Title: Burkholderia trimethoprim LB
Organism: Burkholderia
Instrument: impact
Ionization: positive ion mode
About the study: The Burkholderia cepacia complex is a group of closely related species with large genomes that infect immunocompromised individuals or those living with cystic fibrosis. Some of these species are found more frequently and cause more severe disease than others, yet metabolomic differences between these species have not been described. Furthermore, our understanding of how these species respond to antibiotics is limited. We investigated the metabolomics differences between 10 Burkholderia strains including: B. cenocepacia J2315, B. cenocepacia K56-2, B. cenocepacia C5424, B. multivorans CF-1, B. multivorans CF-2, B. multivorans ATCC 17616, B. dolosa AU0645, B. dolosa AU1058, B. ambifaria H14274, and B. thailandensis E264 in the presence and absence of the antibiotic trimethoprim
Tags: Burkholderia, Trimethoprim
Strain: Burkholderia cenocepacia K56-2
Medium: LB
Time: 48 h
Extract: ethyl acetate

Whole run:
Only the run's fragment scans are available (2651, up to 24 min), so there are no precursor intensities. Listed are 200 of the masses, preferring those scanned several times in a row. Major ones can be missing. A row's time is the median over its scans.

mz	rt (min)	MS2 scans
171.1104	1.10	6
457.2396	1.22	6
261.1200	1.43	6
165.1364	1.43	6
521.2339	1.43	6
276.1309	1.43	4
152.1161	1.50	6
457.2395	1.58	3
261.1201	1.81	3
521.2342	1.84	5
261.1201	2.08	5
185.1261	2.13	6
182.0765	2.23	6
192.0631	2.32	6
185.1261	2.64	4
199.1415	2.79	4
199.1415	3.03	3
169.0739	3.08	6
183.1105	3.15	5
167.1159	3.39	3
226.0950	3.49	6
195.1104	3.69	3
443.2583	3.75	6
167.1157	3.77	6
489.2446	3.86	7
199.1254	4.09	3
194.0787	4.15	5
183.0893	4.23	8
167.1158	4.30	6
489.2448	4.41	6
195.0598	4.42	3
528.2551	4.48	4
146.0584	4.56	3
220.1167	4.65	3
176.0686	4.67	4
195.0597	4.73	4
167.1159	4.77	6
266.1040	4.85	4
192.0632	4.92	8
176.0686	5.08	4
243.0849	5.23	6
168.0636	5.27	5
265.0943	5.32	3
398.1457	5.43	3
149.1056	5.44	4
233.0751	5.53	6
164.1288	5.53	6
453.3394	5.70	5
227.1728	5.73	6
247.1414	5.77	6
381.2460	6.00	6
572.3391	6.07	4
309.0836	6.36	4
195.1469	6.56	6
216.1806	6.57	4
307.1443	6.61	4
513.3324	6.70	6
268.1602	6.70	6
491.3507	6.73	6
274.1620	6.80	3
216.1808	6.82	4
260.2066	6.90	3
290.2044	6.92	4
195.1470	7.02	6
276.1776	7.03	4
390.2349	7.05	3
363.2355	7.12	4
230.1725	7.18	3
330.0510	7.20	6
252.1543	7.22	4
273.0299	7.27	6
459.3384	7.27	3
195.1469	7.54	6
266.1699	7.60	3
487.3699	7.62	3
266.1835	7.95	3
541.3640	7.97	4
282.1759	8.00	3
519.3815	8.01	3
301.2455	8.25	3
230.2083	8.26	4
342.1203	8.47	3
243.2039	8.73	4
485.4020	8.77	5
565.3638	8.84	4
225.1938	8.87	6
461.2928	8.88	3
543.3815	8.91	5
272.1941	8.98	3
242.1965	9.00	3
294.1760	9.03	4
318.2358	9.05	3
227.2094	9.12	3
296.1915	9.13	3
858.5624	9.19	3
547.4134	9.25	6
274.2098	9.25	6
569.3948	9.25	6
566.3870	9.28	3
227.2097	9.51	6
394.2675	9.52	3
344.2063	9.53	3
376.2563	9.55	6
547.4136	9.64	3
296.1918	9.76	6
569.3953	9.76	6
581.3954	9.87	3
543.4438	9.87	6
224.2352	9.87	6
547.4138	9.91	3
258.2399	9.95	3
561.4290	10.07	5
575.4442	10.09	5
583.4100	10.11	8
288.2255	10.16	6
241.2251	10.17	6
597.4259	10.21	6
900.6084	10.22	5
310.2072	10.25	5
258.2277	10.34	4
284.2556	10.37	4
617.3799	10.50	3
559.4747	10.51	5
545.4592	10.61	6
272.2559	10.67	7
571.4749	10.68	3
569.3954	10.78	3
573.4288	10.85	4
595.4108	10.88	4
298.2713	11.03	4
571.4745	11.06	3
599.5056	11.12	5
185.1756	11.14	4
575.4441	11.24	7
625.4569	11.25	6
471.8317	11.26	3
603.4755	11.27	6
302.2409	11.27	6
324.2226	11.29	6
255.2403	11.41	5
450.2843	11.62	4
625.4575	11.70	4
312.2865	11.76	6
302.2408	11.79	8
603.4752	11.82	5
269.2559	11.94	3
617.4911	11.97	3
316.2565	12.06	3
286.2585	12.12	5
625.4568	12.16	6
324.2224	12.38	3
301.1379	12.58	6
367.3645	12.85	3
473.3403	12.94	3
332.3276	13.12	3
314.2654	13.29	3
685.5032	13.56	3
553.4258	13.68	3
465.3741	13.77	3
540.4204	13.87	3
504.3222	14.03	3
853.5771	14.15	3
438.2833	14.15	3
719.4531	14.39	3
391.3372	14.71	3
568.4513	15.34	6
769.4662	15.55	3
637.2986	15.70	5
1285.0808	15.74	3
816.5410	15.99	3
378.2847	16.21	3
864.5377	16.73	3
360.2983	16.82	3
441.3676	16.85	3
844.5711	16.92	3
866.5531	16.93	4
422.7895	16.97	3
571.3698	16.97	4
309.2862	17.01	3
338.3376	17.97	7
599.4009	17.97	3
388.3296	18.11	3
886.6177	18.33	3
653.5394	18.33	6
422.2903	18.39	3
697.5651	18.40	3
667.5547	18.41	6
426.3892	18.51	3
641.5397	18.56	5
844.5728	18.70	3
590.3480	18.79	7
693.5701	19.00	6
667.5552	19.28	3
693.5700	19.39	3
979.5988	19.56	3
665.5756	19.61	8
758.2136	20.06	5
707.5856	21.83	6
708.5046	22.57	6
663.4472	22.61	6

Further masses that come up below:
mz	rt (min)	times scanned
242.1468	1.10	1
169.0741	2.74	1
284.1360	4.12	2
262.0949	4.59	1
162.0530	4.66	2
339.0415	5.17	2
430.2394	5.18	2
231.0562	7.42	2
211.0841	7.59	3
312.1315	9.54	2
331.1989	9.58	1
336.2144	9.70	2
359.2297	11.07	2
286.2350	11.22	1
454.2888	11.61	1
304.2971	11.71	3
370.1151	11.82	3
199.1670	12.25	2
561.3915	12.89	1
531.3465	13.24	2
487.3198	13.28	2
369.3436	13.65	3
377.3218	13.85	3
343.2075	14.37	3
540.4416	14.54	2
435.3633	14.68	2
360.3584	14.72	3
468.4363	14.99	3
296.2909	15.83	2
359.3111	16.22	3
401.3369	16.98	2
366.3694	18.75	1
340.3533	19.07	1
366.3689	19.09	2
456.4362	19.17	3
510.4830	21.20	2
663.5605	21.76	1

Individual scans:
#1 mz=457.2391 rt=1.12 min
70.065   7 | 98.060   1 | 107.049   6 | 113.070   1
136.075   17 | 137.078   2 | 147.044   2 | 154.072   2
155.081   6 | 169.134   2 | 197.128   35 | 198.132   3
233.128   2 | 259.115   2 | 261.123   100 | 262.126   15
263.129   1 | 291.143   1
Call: [M+H]+ of C24H32N4O5; a weak lead is Mabetailiamide, CC(C)C1NC(=O)C2CCCN2C(=O)C(Cc2ccc(O)cc2)NC(=O)C2CCCN2C1=O or something close to it. Class: Carboxylic acids and derivatives.
Peak assignments: 70.065 = C4H8N+; 107.049 = C7H7O+; 136.075 = C8H10NO+; 155.081 = C7H11N2O2+; 197.128 = C10H17N2O2+; 261.123 = C14H17N2O3+ (C10H16N2O2 lost)

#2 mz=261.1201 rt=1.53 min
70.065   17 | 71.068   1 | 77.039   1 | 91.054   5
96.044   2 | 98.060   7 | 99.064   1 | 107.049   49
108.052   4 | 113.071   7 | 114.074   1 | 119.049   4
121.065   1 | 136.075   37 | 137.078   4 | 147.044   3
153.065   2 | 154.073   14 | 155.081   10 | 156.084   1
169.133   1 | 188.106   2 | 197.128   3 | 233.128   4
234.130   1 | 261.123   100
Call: Likely cyclo(tyrosyl-prolyl), O=C1NC(Cc2ccc(O)cc2)C(=O)N2CCCC12 or a close isomer (C14H16N2O3, [M+H]+). Class: Carboxylic acids and derivatives.
Peak assignments: 70.065 = C4H8N+ (C10H9NO3 lost); 91.054 = C7H7+ (C7H10N2O3 lost); 98.060 = C5H8NO+ (C9H9NO2 lost); 107.049 = C7H7O+ (C7H10N2O2 lost); 113.071 = C5H9N2O+ (C9H8O2 lost); 119.049 = C8H7O+ (C6H10N2O2 lost); 136.075 = C8H10NO+ (C6H7NO2 lost); 147.044 = C9H7O2+ (C5H10N2O lost); 155.081 = C7H11N2O2+ (C7H6O lost); 233.128 = C13H17N2O2+ (CO lost); 261.123 = precursor

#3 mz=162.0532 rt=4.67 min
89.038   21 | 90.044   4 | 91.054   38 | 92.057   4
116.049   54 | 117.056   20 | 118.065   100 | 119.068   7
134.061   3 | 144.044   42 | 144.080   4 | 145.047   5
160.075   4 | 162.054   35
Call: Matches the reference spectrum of Indole-3-carboxylic acid. Formula C9H7NO2, ion [M+H]+, structure O=C(O)c1c[nH]c2ccccc12. Compound class: Organoheterocyclic compounds > Indoles and derivatives.
Peak assignments: 89.038 = C7H5+ (C2H3NO2 lost); 91.054 = C7H7+ (C2HNO2 lost); 116.049 = C8H6N+ (CH2O2 lost); 118.065 = C8H8N+ (CO2 lost); 144.044 = C9H6NO+ (H2O lost); 162.054 = precursor

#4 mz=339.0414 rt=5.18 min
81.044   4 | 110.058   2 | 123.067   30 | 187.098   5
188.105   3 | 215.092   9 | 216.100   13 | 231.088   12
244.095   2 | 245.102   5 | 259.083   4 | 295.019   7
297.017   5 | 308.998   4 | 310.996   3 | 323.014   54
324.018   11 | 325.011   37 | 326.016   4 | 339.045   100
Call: Likely Brodimoprim, COc1cc(Cc2cnc(N)nc2N)cc(OC)c1Br (C13H15BrN4O2, [M+H]+). Class: Phenol ethers.
Peak assignments: 81.044 = C4H5N2+; 123.067 = C5H7N4+ (*Cc1cnc(N)nc1N); 187.098 = C10H11N4+ (C3H5BrO2 lost); 215.092 = C11H11N4O+ (C2H5BrO lost); 231.088 = C11H11N4O2+ (C2H5Br lost); 245.102 = C12H13N4O2+ (CH3Br lost); 295.019 = C11H12BrN4O+ (C2H4O lost); 308.998 = C11H10BrN4O2+ (C2H6 lost); 323.014 = C12H12BrN4O2+ (CH4 lost); 339.045 = precursor
Chance of each structure for C13H15BrN4O2 [M+H]+: Brodimoprim, COc1cc(Cc2cnc(N)nc2N)cc(OC)c1Br: 0.78; COc1cc(Cc2cnc(N)nc2N)cc(Br)c1OC: 0.12; not listed: 0.10

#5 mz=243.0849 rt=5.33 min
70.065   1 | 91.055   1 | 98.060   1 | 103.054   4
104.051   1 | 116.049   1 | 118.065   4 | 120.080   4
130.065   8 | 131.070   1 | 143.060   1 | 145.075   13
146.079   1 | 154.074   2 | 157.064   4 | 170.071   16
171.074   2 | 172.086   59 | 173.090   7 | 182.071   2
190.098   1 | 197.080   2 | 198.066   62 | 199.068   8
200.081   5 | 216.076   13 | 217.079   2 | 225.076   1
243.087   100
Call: lumichrome, Cc1cc2nc3[nH]c(=O)[nH]c(=O)c3nc2cc1C; C12H10N4O2, [M+H]+. No standard was run. Class: Pteridines and derivatives.
Peak assignments: 103.054 = C8H7+ (C4H4N4O2 lost); 118.065 = C8H8N+ (C4H3N3O2 lost); 130.065 = C9H8N+ (C3H3N3O2 lost); 145.075 = C9H9N2+ (C3H2N2O2 lost); 170.071 = C10H8N3+ (C2H3NO2 lost); 172.086 = C10H10N3+ (C2HNO2 lost); 198.066 = C11H8N3O+ (CH3NO lost); 200.081 = C11H10N3O+ (HNCO lost); 216.076 = C11H10N3O2+ (HCN lost); 243.087 = precursor
Chance of each structure for C12H10N4O2 [M+H]+: lumichrome, Cc1cc2nc3[nH]c(=O)[nH]c(=O)c3nc2cc1C: 0.93; not listed: 0.07

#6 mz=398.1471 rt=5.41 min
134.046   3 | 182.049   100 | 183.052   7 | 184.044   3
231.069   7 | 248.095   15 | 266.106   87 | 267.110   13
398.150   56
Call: [M+H]+ of C16H23N5O5S; best candidate, uncertain: 2-Methylthioribosyl-trans-zeatin, CSc1nc(NCC=C(C)CO)c2ncn(C3OC(CO)C(O)C3O)c2n1.
Chance of each structure for C16H23N5O5S [M+H]+: 2-Methylthioribosyl-trans-zeatin, CSc1nc(NCC=C(C)CO)c2ncn(C3OC(CO)C(O)C3O)c2n1: 0.70; not listed: 0.30

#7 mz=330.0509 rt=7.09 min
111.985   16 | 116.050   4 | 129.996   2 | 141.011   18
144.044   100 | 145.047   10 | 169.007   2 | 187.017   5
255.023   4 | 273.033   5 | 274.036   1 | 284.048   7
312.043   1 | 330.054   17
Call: Likely Indolokine A3, O=C(O)CNC(=O)c1csc(C(=O)c2c[nH]c3ccccc23)n1 (C15H11N3O4S, [M+H]+). Class: Carboxylic acids and derivatives.
Peak assignments: 111.985 = C4H2NOS+; 141.011 = C5H5N2OS+ (C10H7NO3 lost); 144.044 = C9H6NO+ (*C(=O)c1c[nH]c2ccccc12); 273.033 = C13H9N2O3S+ (C2H3NO lost); 284.048 = C14H10N3O2S+ (CH2O2 lost); 330.054 = precursor
Chance of each structure for C15H11N3O4S [M+H]+: Indolokine A3, O=C(O)CNC(=O)c1csc(C(=O)c2c[nH]c3ccccc23)n1: 0.79; not listed: 0.21

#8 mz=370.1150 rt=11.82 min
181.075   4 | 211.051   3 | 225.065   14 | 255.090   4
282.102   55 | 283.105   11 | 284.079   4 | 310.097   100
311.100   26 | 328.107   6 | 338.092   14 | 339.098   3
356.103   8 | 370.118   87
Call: [M+H]+ of C22H15N3O3; a weak lead is COC(=O)c1cc2c([nH]c3ccccc32)c(C(=O)c2c[nH]c3ccccc23)n1 or something close to it.
Peak assignments: 225.065 = C13H9N2O2+ (C9H7NO lost); 255.090 = C18H11N2+ (C4H5NO3 lost); 282.102 = C19H12N3+ (C3H4O3 lost); 284.079 = C18H10N3O+ (C4H6O2 lost); 310.097 = C20H12N3O+ (C2H4O2 lost); 328.107 = C20H14N3O2+ (C2H2O lost); 338.092 = C21H12N3O2+ (CH4O lost); 356.103 = C21H14N3O3+ (CH2 lost); 370.118 = precursor
Chance of each structure for C22H15N3O3 [M+H]+: COC(=O)c1cc2c([nH]c3ccccc32)c(C(=O)c2c[nH]c3ccccc23)n1: 0.41; COC(=O)c1cc2c([nH]c3ccccc32)c(=O)c(-c2c[nH]c3ccccc23)n1 (in silico): 0.06; not listed: 0.53

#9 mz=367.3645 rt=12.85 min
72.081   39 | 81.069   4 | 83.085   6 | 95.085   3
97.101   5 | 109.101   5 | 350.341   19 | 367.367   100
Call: Lipid FA 19:1 amide of putrescine (C23H46N2O, [M+H]+); chains and positions are not fixed.
Peak assignments: 72.081 = C4H10N+; 81.069 = C6H9+; 83.085 = C6H11+; 95.085 = C7H11+; 97.101 = C7H13+; 109.101 = C8H13+; 350.341 = C23H44NO+ (NH3 lost); 367.367 = precursor

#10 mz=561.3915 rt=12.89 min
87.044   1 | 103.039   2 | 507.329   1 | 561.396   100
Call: [M+Na]+ of C28H58O9; a weak lead is Octaethylene glycol monododecyl ether, CCCCCCCCCCCCOCCOCCOCCOCCOCCOCCOCCOCCO or something close to it. Class: Organooxygen compounds. Another ion of the same compound would help confirm this.
Peak assignments: 87.044 = C4H7O2+; 103.039 = C4H7O3+; 561.396 = precursor

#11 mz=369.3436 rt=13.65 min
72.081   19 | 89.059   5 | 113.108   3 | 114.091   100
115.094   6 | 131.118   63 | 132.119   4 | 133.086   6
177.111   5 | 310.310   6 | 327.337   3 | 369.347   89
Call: [M+H]+ of C22H44N2O2; a weak lead is CCCCCCCCCCCCCCCC(=O)NCCCCNC(C)=O or something close to it. The candidate was generated in silico. Class: Carboximidic acids and derivatives.
Peak assignments: 72.081 = C4H10N+; 114.091 = C6H12NO+; 131.118 = C6H15N2O+; 310.310 = C20H40NO+ (C2H5NO lost); 369.347 = precursor

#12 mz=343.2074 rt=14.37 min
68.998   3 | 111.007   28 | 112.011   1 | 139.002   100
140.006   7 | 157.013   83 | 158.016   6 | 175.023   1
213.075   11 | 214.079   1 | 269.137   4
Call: [M+H]+ of C18H30O6; best candidate, uncertain: tributyl (Z)-prop-1-ene-1,2,3-tricarboxylate, CCCCOC(=O)C=C(CC(=O)OCCCC)C(=O)OCCCC.
Peak assignments: 111.007 = C5H3O3+; 157.013 = C6H5O5+ (C12H26O lost); 213.075 = C10H13O5+ (C8H18O lost); 269.137 = C14H21O5+ (C4H10O lost)
Chance of each structure for C18H30O6 [M+H]+: tributyl (Z)-prop-1-ene-1,2,3-tricarboxylate, CCCCOC(=O)C=C(CC(=O)OCCCC)C(=O)OCCCC: 0.54; not listed: 0.46

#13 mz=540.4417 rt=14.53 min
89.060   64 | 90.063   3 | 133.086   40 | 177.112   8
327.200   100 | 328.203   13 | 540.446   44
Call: [M+NH4]+ of C28H58O8; a weak lead is CCCCCCCCCCCCCCOCCOCCOCCOCCOCCOCCOCCO or something close to it. Class: Organooxygen compounds.
Peak assignments: 327.200 = C14H31O8+; 540.446 = precursor

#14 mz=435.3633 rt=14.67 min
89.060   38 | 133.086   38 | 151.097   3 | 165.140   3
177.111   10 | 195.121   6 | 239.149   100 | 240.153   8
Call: [M+H]+ of C24H50O6; a weak lead is CCCCCCCCCCCCCCOCCOCCOCCOCCOCCO or something close to it. Class: Organooxygen compounds.
Peak assignments: 195.121 = C8H19O5+; 239.149 = C10H23O6+ (C14H28 lost)

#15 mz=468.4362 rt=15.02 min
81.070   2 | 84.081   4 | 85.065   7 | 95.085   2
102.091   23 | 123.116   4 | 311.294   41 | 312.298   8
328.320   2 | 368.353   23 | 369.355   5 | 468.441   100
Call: [M+H]+ of C29H57NO3; a weak lead is CCCCCCCCCCCCCCCCCC(=O)OCCN1C(C)(C)CC(O)CC1(C)C or something close to it. Class: Fatty Acyls.
Peak assignments: 81.070 = C6H9+; 84.081 = C5H10N+; 85.065 = C5H9O+; 95.085 = C7H11+; 102.091 = C5H12NO+; 123.116 = C9H15+; 311.294 = C20H39O2+ (C9H19NO lost); 328.320 = C20H42NO2+ (C9H16O lost); 368.353 = C23H46NO2+ (C6H12O lost); 468.441 = precursor

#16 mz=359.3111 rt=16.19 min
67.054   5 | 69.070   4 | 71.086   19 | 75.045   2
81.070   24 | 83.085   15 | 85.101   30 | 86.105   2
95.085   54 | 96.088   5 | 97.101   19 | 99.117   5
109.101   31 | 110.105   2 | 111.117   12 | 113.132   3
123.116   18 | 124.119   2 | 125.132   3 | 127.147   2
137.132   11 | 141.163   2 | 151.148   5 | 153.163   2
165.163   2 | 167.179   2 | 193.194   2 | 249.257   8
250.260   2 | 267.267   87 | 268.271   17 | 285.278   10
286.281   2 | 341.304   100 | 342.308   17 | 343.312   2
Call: Likely the lipid MG 18:0 (C21H42O4, [M+H]+).
Peak assignments: 67.054 = C5H7+; 71.086 = C5H11+; 81.070 = C6H9+; 83.085 = C6H11+; 85.101 = C6H13+; 95.085 = C7H11+; 97.101 = C7H13+; 99.117 = C7H15+; 109.101 = C8H13+; 111.117 = C8H15+; 123.116 = C9H15+; 137.132 = C10H17+; 151.148 = C11H19+; 249.257 = C18H33+; 267.267 = C18H35O+ (C3H8O3 lost); 285.278 = C18H37O2+ (C3H6O2 lost); 341.304 = C21H41O3+ (H2O lost)

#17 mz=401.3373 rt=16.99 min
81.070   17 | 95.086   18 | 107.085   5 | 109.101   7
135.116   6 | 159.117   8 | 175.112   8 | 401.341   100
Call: [M+H]+ of C27H44O2; best candidate, uncertain: 7-Oxocholesterol, CC(C)CCCC(C)C1CCC2C3C(=O)C=C4CC(O)CCC4(C)C3CCC12C. Class: Steroids and steroid derivatives.
Peak assignments: 81.070 = C6H9+; 95.086 = C7H11+; 107.085 = C8H11+; 109.101 = C8H13+; 135.116 = C10H15+; 159.117 = C12H15+; 175.112 = C12H15O+; 401.341 = precursor
Chance of each structure for C27H44O2 [M+H]+: 7-Oxocholesterol, CC(C)CCCC(C)C1CCC2C3C(=O)C=C4CC(O)CCC4(C)C3CCC12C: 0.61; not listed: 0.39

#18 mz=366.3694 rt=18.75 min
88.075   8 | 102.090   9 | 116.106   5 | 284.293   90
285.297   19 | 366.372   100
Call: Likely N-cyclohexyloctadecanamide, CCCCCCCCCCCCCCCCCC(=O)NC1CCCCC1 or a close isomer (C24H47NO, [M+H]+). Class: Fatty Acyls.
Peak assignments: 88.075 = C4H10NO+; 102.090 = C5H12NO+; 116.106 = C6H14NO+; 284.293 = C18H38NO+ (C6H10 lost); 366.372 = precursor

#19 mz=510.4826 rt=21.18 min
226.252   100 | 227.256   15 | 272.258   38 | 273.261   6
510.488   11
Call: Likely 2-(hexadecanoylamino)hexadecanoic acid, CCCCCCCCCCCCCCCC(=O)NC(CCCCCCCCCCCCCC)C(=O)O or a close isomer (C32H63NO3, [M+H]+). Class: Carboxylic acids and derivatives.
Peak assignments: 226.252 = C15H32N+; 272.258 = C16H34NO2+; 510.488 = precursor

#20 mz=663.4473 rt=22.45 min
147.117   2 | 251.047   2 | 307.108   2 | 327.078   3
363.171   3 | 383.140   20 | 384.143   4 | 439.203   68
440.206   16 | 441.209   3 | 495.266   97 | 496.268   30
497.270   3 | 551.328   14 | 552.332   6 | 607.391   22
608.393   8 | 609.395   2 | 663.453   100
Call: Putatively Tris(2,4-di-tert-butylphenyl)phosphate (C42H63O4P, [M+H]+): CC(C)(C)c1ccc(OP(=O)(Oc2ccc(C(C)(C)C)cc2C(C)(C)C)Oc2ccc(C(C)(C)C)cc2C(C)(C)C)c(C(C)(C)C)c1. Belongs to Organic phosphoric acids and derivatives.
Peak assignments: 383.140 = C22H24O4P+; 439.203 = C26H32O4P+; 495.266 = C30H40O4P+ (C12H24 lost); 551.328 = C34H48O4P+ (C8H16 lost); 607.391 = C38H56O4P+ (C4H8 lost); 663.453 = precursor

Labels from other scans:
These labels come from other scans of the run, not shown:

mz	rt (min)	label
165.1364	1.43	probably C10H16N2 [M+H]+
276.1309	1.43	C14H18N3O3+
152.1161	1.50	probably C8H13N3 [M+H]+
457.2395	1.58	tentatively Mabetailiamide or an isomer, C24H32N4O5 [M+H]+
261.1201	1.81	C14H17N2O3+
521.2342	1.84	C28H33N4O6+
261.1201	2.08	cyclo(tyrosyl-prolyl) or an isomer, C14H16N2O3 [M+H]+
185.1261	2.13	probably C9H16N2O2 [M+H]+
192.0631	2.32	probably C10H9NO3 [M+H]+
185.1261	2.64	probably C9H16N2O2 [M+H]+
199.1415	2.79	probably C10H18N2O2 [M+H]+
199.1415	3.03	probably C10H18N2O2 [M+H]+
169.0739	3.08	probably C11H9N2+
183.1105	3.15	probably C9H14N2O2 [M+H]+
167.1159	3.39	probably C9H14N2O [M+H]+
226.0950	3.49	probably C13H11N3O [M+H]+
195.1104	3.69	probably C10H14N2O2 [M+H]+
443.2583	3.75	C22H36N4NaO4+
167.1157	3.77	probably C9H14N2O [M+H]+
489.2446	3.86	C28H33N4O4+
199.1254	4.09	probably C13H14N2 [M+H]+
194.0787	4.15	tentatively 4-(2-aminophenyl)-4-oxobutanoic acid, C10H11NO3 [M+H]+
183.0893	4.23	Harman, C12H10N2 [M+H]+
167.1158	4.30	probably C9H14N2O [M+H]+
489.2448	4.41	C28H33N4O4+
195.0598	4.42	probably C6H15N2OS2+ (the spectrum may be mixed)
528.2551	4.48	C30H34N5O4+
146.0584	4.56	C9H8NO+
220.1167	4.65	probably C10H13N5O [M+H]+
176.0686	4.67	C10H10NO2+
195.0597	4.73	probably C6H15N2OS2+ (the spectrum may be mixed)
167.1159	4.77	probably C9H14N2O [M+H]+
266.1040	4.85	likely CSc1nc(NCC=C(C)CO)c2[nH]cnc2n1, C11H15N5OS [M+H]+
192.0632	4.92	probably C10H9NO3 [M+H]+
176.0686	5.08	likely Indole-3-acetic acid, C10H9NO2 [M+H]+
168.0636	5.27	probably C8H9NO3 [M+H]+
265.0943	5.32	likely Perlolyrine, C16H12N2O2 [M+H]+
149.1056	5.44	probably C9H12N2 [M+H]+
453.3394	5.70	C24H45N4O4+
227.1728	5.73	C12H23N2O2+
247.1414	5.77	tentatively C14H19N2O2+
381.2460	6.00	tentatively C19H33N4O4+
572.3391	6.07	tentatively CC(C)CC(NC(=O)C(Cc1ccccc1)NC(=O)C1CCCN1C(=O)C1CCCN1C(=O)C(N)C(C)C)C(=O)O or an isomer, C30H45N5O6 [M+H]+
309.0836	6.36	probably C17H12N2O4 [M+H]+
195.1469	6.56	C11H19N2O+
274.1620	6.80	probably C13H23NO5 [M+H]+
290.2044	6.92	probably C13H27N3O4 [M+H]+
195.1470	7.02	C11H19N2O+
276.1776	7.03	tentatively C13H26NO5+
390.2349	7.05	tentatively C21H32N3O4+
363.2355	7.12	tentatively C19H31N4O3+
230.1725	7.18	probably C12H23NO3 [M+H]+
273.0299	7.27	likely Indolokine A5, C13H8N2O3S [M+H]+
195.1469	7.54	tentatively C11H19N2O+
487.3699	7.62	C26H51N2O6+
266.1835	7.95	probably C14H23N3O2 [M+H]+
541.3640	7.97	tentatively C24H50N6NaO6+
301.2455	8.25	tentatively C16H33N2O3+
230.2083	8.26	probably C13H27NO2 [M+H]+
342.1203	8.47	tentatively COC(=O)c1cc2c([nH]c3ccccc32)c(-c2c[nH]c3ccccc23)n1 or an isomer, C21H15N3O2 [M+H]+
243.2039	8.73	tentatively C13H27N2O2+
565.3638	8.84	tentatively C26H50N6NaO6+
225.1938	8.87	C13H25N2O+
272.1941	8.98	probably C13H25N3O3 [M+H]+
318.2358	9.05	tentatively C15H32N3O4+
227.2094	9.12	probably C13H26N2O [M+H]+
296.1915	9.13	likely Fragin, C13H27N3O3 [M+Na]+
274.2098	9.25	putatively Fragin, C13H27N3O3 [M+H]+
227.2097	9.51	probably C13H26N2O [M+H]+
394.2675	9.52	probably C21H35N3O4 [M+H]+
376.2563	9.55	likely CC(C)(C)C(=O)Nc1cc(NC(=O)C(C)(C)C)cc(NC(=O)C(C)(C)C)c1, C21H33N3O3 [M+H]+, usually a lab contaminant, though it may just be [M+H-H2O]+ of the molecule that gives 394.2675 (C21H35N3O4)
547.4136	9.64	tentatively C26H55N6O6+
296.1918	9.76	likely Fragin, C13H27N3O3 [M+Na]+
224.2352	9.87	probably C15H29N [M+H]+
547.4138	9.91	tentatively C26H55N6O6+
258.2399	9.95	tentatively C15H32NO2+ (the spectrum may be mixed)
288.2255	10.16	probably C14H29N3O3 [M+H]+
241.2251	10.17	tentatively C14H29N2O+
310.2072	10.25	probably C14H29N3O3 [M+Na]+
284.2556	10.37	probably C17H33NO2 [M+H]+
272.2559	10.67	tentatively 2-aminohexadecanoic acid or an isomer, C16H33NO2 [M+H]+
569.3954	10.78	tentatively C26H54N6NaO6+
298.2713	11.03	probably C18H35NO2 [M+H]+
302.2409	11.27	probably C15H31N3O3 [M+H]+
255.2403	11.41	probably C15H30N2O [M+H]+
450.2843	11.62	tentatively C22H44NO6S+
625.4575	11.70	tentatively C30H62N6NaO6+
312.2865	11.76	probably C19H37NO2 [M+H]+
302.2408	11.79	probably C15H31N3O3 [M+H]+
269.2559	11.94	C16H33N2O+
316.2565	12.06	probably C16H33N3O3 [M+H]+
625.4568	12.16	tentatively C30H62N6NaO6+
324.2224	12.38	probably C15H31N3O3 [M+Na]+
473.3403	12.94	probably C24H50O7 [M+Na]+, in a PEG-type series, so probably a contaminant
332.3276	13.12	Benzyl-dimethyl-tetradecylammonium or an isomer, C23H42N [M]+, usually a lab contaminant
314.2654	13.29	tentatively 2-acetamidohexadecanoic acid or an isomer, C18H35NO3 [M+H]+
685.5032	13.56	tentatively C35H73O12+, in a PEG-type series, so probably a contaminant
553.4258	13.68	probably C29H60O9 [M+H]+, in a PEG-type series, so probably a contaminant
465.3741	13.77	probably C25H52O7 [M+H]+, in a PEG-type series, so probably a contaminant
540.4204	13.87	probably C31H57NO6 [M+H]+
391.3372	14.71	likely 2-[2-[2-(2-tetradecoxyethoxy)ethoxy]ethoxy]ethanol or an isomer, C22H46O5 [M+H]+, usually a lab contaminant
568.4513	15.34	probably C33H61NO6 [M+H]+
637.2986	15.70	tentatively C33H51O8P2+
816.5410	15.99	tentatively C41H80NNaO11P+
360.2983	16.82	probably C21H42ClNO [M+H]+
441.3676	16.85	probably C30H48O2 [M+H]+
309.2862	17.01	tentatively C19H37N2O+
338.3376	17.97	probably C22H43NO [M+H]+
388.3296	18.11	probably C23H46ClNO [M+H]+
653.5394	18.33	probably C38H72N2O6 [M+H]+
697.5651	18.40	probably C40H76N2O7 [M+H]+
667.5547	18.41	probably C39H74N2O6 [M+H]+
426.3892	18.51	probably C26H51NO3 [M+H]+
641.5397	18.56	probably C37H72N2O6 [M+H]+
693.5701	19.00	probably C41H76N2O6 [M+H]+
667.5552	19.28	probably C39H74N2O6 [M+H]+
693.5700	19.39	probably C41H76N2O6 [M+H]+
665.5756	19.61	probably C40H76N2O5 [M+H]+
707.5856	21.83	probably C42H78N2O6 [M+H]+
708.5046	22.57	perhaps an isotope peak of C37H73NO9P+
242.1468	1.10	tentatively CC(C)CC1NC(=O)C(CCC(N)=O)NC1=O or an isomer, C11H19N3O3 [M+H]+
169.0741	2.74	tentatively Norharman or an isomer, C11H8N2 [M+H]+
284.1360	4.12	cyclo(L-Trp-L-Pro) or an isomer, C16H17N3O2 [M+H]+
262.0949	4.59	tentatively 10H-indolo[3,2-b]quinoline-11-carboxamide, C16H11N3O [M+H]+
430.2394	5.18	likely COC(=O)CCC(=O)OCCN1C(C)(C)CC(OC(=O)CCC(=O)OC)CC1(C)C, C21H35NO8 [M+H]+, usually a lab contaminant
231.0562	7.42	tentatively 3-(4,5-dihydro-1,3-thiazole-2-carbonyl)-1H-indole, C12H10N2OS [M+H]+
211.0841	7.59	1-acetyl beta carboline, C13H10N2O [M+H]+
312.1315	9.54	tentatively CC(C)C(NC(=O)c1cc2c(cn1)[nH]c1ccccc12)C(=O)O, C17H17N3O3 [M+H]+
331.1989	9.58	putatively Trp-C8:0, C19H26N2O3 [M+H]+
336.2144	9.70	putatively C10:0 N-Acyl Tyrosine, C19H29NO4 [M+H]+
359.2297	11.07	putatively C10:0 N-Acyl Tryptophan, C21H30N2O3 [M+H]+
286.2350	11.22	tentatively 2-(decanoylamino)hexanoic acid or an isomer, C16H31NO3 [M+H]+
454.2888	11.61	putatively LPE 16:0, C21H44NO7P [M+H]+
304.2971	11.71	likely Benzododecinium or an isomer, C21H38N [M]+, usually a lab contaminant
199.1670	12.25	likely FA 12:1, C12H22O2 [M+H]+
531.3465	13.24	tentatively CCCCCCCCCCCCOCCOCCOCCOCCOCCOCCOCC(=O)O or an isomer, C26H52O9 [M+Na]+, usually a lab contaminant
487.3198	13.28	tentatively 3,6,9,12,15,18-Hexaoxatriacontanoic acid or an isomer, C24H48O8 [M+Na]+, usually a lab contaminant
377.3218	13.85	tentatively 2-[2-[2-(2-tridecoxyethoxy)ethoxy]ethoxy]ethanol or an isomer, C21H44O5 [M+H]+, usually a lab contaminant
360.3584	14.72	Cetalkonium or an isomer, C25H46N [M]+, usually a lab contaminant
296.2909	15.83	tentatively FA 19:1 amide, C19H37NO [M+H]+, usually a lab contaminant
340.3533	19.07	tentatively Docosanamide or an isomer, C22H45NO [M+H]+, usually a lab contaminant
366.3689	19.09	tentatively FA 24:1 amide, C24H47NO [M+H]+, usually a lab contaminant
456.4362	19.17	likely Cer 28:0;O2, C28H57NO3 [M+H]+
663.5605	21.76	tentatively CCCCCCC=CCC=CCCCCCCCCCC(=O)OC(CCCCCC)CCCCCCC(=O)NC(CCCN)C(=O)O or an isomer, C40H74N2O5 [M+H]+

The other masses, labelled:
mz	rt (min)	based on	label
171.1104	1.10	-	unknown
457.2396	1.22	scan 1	tentatively Mabetailiamide or an isomer, C24H32N4O5 [M+H]+
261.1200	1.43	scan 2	likely cyclo(tyrosyl-prolyl) or an isomer, C14H16N2O3 [M+H]+
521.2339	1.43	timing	probably [2M+H]+ of the molecule that gives 261.1200 (likely cyclo(tyrosyl-prolyl) or an isomer)
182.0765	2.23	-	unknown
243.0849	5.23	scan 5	lumichrome, C12H10N4O2 [M+H]+
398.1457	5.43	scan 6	tentatively 2-Methylthioribosyl-trans-zeatin, C16H23N5O5S [M+H]+
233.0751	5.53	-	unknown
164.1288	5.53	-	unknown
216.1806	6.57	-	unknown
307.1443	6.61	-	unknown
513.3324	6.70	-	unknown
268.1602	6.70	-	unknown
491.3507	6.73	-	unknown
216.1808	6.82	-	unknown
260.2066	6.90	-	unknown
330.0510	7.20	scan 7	likely Indolokine A3, C15H11N3O4S [M+H]+
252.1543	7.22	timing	probably [M+Na]+ of the molecule that gives 230.1725 (C12H23NO3)
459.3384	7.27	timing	probably [2M+H]+ of the molecule that gives 230.1725 (C12H23NO3)
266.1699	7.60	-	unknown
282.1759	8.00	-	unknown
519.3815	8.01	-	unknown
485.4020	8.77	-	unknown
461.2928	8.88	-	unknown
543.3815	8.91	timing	probably [2M+H]+ of the molecule that gives 272.1941 (C13H25N3O3)
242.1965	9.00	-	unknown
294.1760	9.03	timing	probably [M+Na]+ of the molecule that gives 272.1941 (C13H25N3O3)
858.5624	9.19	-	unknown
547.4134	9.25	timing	probably [2M+H]+ of the molecule that gives 274.2098 (putatively Fragin)
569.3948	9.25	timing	probably [2M+Na]+ of the molecule that gives 274.2098 (putatively Fragin)
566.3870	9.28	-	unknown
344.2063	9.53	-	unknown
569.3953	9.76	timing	probably [2M+Na]+ of the molecule that gives 296.1918 (likely Fragin)
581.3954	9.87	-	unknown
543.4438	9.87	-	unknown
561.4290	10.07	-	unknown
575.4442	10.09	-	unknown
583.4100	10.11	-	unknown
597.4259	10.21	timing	probably [2M+Na]+ of the molecule that gives 288.2255 (C14H29N3O3)
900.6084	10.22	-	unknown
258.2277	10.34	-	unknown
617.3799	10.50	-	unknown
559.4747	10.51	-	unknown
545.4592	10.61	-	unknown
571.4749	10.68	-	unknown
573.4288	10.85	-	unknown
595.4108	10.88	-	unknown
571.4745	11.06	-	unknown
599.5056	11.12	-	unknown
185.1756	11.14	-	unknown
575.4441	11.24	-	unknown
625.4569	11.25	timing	probably [2M+Na]+ of the molecule that gives 302.2409 (C15H31N3O3)
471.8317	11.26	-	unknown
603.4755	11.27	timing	probably [2M+H]+ of the molecule that gives 302.2409 (C15H31N3O3)
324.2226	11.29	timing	probably [M+Na]+ of the molecule that gives 302.2409 (C15H31N3O3)
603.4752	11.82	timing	probably [2M+H]+ of the molecule that gives 302.2408 (C15H31N3O3)
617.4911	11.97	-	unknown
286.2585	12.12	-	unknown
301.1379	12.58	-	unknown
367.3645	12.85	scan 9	FA 19:1 amide of putrescine, C23H46N2O [M+H]+
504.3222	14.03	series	likely a PEG-type polymer or detergent, in a series 44.026 Da apart in neutral mass
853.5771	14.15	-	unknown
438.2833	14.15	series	likely a PEG-type polymer or detergent, in a series 44.026 Da apart in neutral mass
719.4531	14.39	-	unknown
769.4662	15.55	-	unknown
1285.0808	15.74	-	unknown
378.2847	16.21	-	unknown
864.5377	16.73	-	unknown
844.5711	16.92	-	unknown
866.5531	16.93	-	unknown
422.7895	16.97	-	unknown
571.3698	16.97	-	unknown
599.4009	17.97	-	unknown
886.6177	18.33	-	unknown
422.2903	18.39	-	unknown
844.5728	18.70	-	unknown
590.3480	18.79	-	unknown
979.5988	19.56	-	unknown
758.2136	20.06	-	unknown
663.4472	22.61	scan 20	putatively Tris(2,4-di-tert-butylphenyl)phosphate, C42H63O4P [M+H]+, usually a lab contaminant
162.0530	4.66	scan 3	putatively Indole-3-carboxylic acid, C9H7NO2 [M+H]+
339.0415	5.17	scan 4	likely Brodimoprim, C13H15BrN4O2 [M+H]+
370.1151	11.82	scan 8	tentatively COC(=O)c1cc2c([nH]c3ccccc32)c(C(=O)c2c[nH]c3ccccc23)n1 or an isomer, C22H15N3O3 [M+H]+
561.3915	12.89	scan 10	tentatively Octaethylene glycol monododecyl ether or an isomer, C28H58O9 [M+Na]+, usually a lab contaminant
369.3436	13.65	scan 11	tentatively CCCCCCCCCCCCCCCC(=O)NCCCCNC(C)=O or an isomer, C22H44N2O2 [M+H]+
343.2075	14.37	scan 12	tentatively tributyl (Z)-prop-1-ene-1,2,3-tricarboxylate, C18H30O6 [M+H]+, usually a lab contaminant
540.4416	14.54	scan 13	tentatively CCCCCCCCCCCCCCOCCOCCOCCOCCOCCOCCOCCO or an isomer, C28H58O8 [M+NH4]+, usually a lab contaminant
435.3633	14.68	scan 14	tentatively CCCCCCCCCCCCCCOCCOCCOCCOCCOCCO or an isomer, C24H50O6 [M+H]+, usually a lab contaminant
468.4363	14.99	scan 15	tentatively CCCCCCCCCCCCCCCCCC(=O)OCCN1C(C)(C)CC(O)CC1(C)C or an isomer, C29H57NO3 [M+H]+, usually a lab contaminant
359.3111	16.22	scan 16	likely MG 18:0, C21H42O4 [M+H]+
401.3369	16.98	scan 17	tentatively 7-Oxocholesterol, C27H44O2 [M+H]+
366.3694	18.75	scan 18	likely N-cyclohexyloctadecanamide or an isomer, C24H47NO [M+H]+, usually a lab contaminant
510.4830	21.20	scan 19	likely 2-(hexadecanoylamino)hexadecanoic acid or an isomer, C32H63NO3 [M+H]+

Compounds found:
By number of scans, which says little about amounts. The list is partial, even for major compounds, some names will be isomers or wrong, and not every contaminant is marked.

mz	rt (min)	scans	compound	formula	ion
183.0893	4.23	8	Harman	C12H10N2	[M+H]+
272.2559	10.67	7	tentatively 2-aminohexadecanoic acid or an isomer	C16H33NO2	[M+H]+
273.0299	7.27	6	likely Indolokine A5	C13H8N2O3S	[M+H]+
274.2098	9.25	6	putatively Fragin	C13H27N3O3	[M+H]+
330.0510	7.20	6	likely Indolokine A3	C15H11N3O4S	[M+H]+
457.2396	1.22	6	tentatively Mabetailiamide or an isomer	C24H32N4O5	[M+H]+
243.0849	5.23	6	lumichrome	C12H10N4O2	[M+H]+
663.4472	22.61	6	putatively Tris(2,4-di-tert-butylphenyl)phosphate, usually a lab contaminant	C42H63O4P	[M+H]+
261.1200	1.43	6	likely cyclo(tyrosyl-prolyl) or an isomer	C14H16N2O3	[M+H]+
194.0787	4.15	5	tentatively 4-(2-aminophenyl)-4-oxobutanoic acid	C10H11NO3	[M+H]+
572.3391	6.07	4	tentatively CC(C)CC(NC(=O)C(Cc1ccccc1)NC(=O)C1CCCN1C(=O)C1CCCN1C(=O)C(N)C(C)C)C(=O)O or an isomer	C30H45N5O6	[M+H]+
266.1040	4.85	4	likely CSc1nc(NCC=C(C)CO)c2[nH]cnc2n1	C11H15N5OS	[M+H]+
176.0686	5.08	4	likely Indole-3-acetic acid	C10H9NO2	[M+H]+
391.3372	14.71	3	likely 2-[2-[2-(2-tetradecoxyethoxy)ethoxy]ethoxy]ethanol or an isomer, usually a lab contaminant	C22H46O5	[M+H]+
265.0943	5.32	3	likely Perlolyrine	C16H12N2O2	[M+H]+
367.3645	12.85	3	FA 19:1 amide of putrescine	C23H46N2O	[M+H]+
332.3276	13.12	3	Benzyl-dimethyl-tetradecylammonium or an isomer, usually a lab contaminant	C23H42N	[M]+
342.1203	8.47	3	tentatively COC(=O)c1cc2c([nH]c3ccccc32)c(-c2c[nH]c3ccccc23)n1 or an isomer	C21H15N3O2	[M+H]+
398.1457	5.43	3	tentatively 2-Methylthioribosyl-trans-zeatin	C16H23N5O5S	[M+H]+
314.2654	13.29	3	tentatively 2-acetamidohexadecanoic acid or an isomer	C18H35NO3	[M+H]+
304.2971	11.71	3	likely Benzododecinium or an isomer, usually a lab contaminant	C21H38N	[M]+
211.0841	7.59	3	1-acetyl beta carboline	C13H10N2O	[M+H]+
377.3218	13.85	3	tentatively 2-[2-[2-(2-tridecoxyethoxy)ethoxy]ethoxy]ethanol or an isomer, usually a lab contaminant	C21H44O5	[M+H]+
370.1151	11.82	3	tentatively COC(=O)c1cc2c([nH]c3ccccc32)c(C(=O)c2c[nH]c3ccccc23)n1 or an isomer	C22H15N3O3	[M+H]+
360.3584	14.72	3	Cetalkonium or an isomer, usually a lab contaminant	C25H46N	[M]+
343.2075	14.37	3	tentatively tributyl (Z)-prop-1-ene-1,2,3-tricarboxylate, usually a lab contaminant	C18H30O6	[M+H]+
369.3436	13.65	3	tentatively CCCCCCCCCCCCCCCC(=O)NCCCCNC(C)=O or an isomer	C22H44N2O2	[M+H]+
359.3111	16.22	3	likely MG 18:0	C21H42O4	[M+H]+
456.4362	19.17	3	likely Cer 28:0;O2	C28H57NO3	[M+H]+
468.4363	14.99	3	tentatively CCCCCCCCCCCCCCCCCC(=O)OCCN1C(C)(C)CC(O)CC1(C)C or an isomer, usually a lab contaminant	C29H57NO3	[M+H]+
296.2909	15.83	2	tentatively FA 19:1 amide, usually a lab contaminant	C19H37NO	[M+H]+
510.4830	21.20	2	likely 2-(hexadecanoylamino)hexadecanoic acid or an isomer	C32H63NO3	[M+H]+
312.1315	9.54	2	tentatively CC(C)C(NC(=O)c1cc2c(cn1)[nH]c1ccccc12)C(=O)O	C17H17N3O3	[M+H]+
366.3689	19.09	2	tentatively FA 24:1 amide, usually a lab contaminant	C24H47NO	[M+H]+
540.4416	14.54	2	tentatively CCCCCCCCCCCCCCOCCOCCOCCOCCOCCOCCOCCO or an isomer, usually a lab contaminant	C28H58O8	[M+NH4]+
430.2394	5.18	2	likely COC(=O)CCC(=O)OCCN1C(C)(C)CC(OC(=O)CCC(=O)OC)CC1(C)C, usually a lab contaminant	C21H35NO8	[M+H]+
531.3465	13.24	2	tentatively CCCCCCCCCCCCOCCOCCOCCOCCOCCOCCOCC(=O)O or an isomer, usually a lab contaminant	C26H52O9	[M+Na]+
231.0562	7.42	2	tentatively 3-(4,5-dihydro-1,3-thiazole-2-carbonyl)-1H-indole	C12H10N2OS	[M+H]+
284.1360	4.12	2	cyclo(L-Trp-L-Pro) or an isomer	C16H17N3O2	[M+H]+
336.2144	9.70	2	putatively C10:0 N-Acyl Tyrosine	C19H29NO4	[M+H]+
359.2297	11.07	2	putatively C10:0 N-Acyl Tryptophan	C21H30N2O3	[M+H]+
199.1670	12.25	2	likely FA 12:1	C12H22O2	[M+H]+
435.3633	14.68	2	tentatively CCCCCCCCCCCCCCOCCOCCOCCOCCOCCO or an isomer, usually a lab contaminant	C24H50O6	[M+H]+
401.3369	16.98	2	tentatively 7-Oxocholesterol	C27H44O2	[M+H]+
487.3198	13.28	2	tentatively 3,6,9,12,15,18-Hexaoxatriacontanoic acid or an isomer, usually a lab contaminant	C24H48O8	[M+Na]+
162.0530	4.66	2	putatively Indole-3-carboxylic acid	C9H7NO2	[M+H]+
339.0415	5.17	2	likely Brodimoprim	C13H15BrN4O2	[M+H]+
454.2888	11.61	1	putatively LPE 16:0	C21H44NO7P	[M+H]+
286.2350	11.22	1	tentatively 2-(decanoylamino)hexanoic acid or an isomer	C16H31NO3	[M+H]+
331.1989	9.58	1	putatively Trp-C8:0	C19H26N2O3	[M+H]+
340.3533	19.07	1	tentatively Docosanamide or an isomer, usually a lab contaminant	C22H45NO	[M+H]+
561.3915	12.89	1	tentatively Octaethylene glycol monododecyl ether or an isomer, usually a lab contaminant	C28H58O9	[M+Na]+
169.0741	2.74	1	tentatively Norharman or an isomer	C11H8N2	[M+H]+
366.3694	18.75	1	likely N-cyclohexyloctadecanamide or an isomer, usually a lab contaminant	C24H47NO	[M+H]+
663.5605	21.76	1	tentatively CCCCCCC=CCC=CCCCCCCCCCC(=O)OC(CCCCCC)CCCCCCC(=O)NC(CCCN)C(=O)O or an isomer	C40H74N2O5	[M+H]+
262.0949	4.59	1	tentatively 10H-indolo[3,2-b]quinoline-11-carboxamide	C16H11N3O	[M+H]+
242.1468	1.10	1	tentatively CC(C)CC1NC(=O)C(CCC(N)=O)NC1=O or an isomer	C11H19N3O3	[M+H]+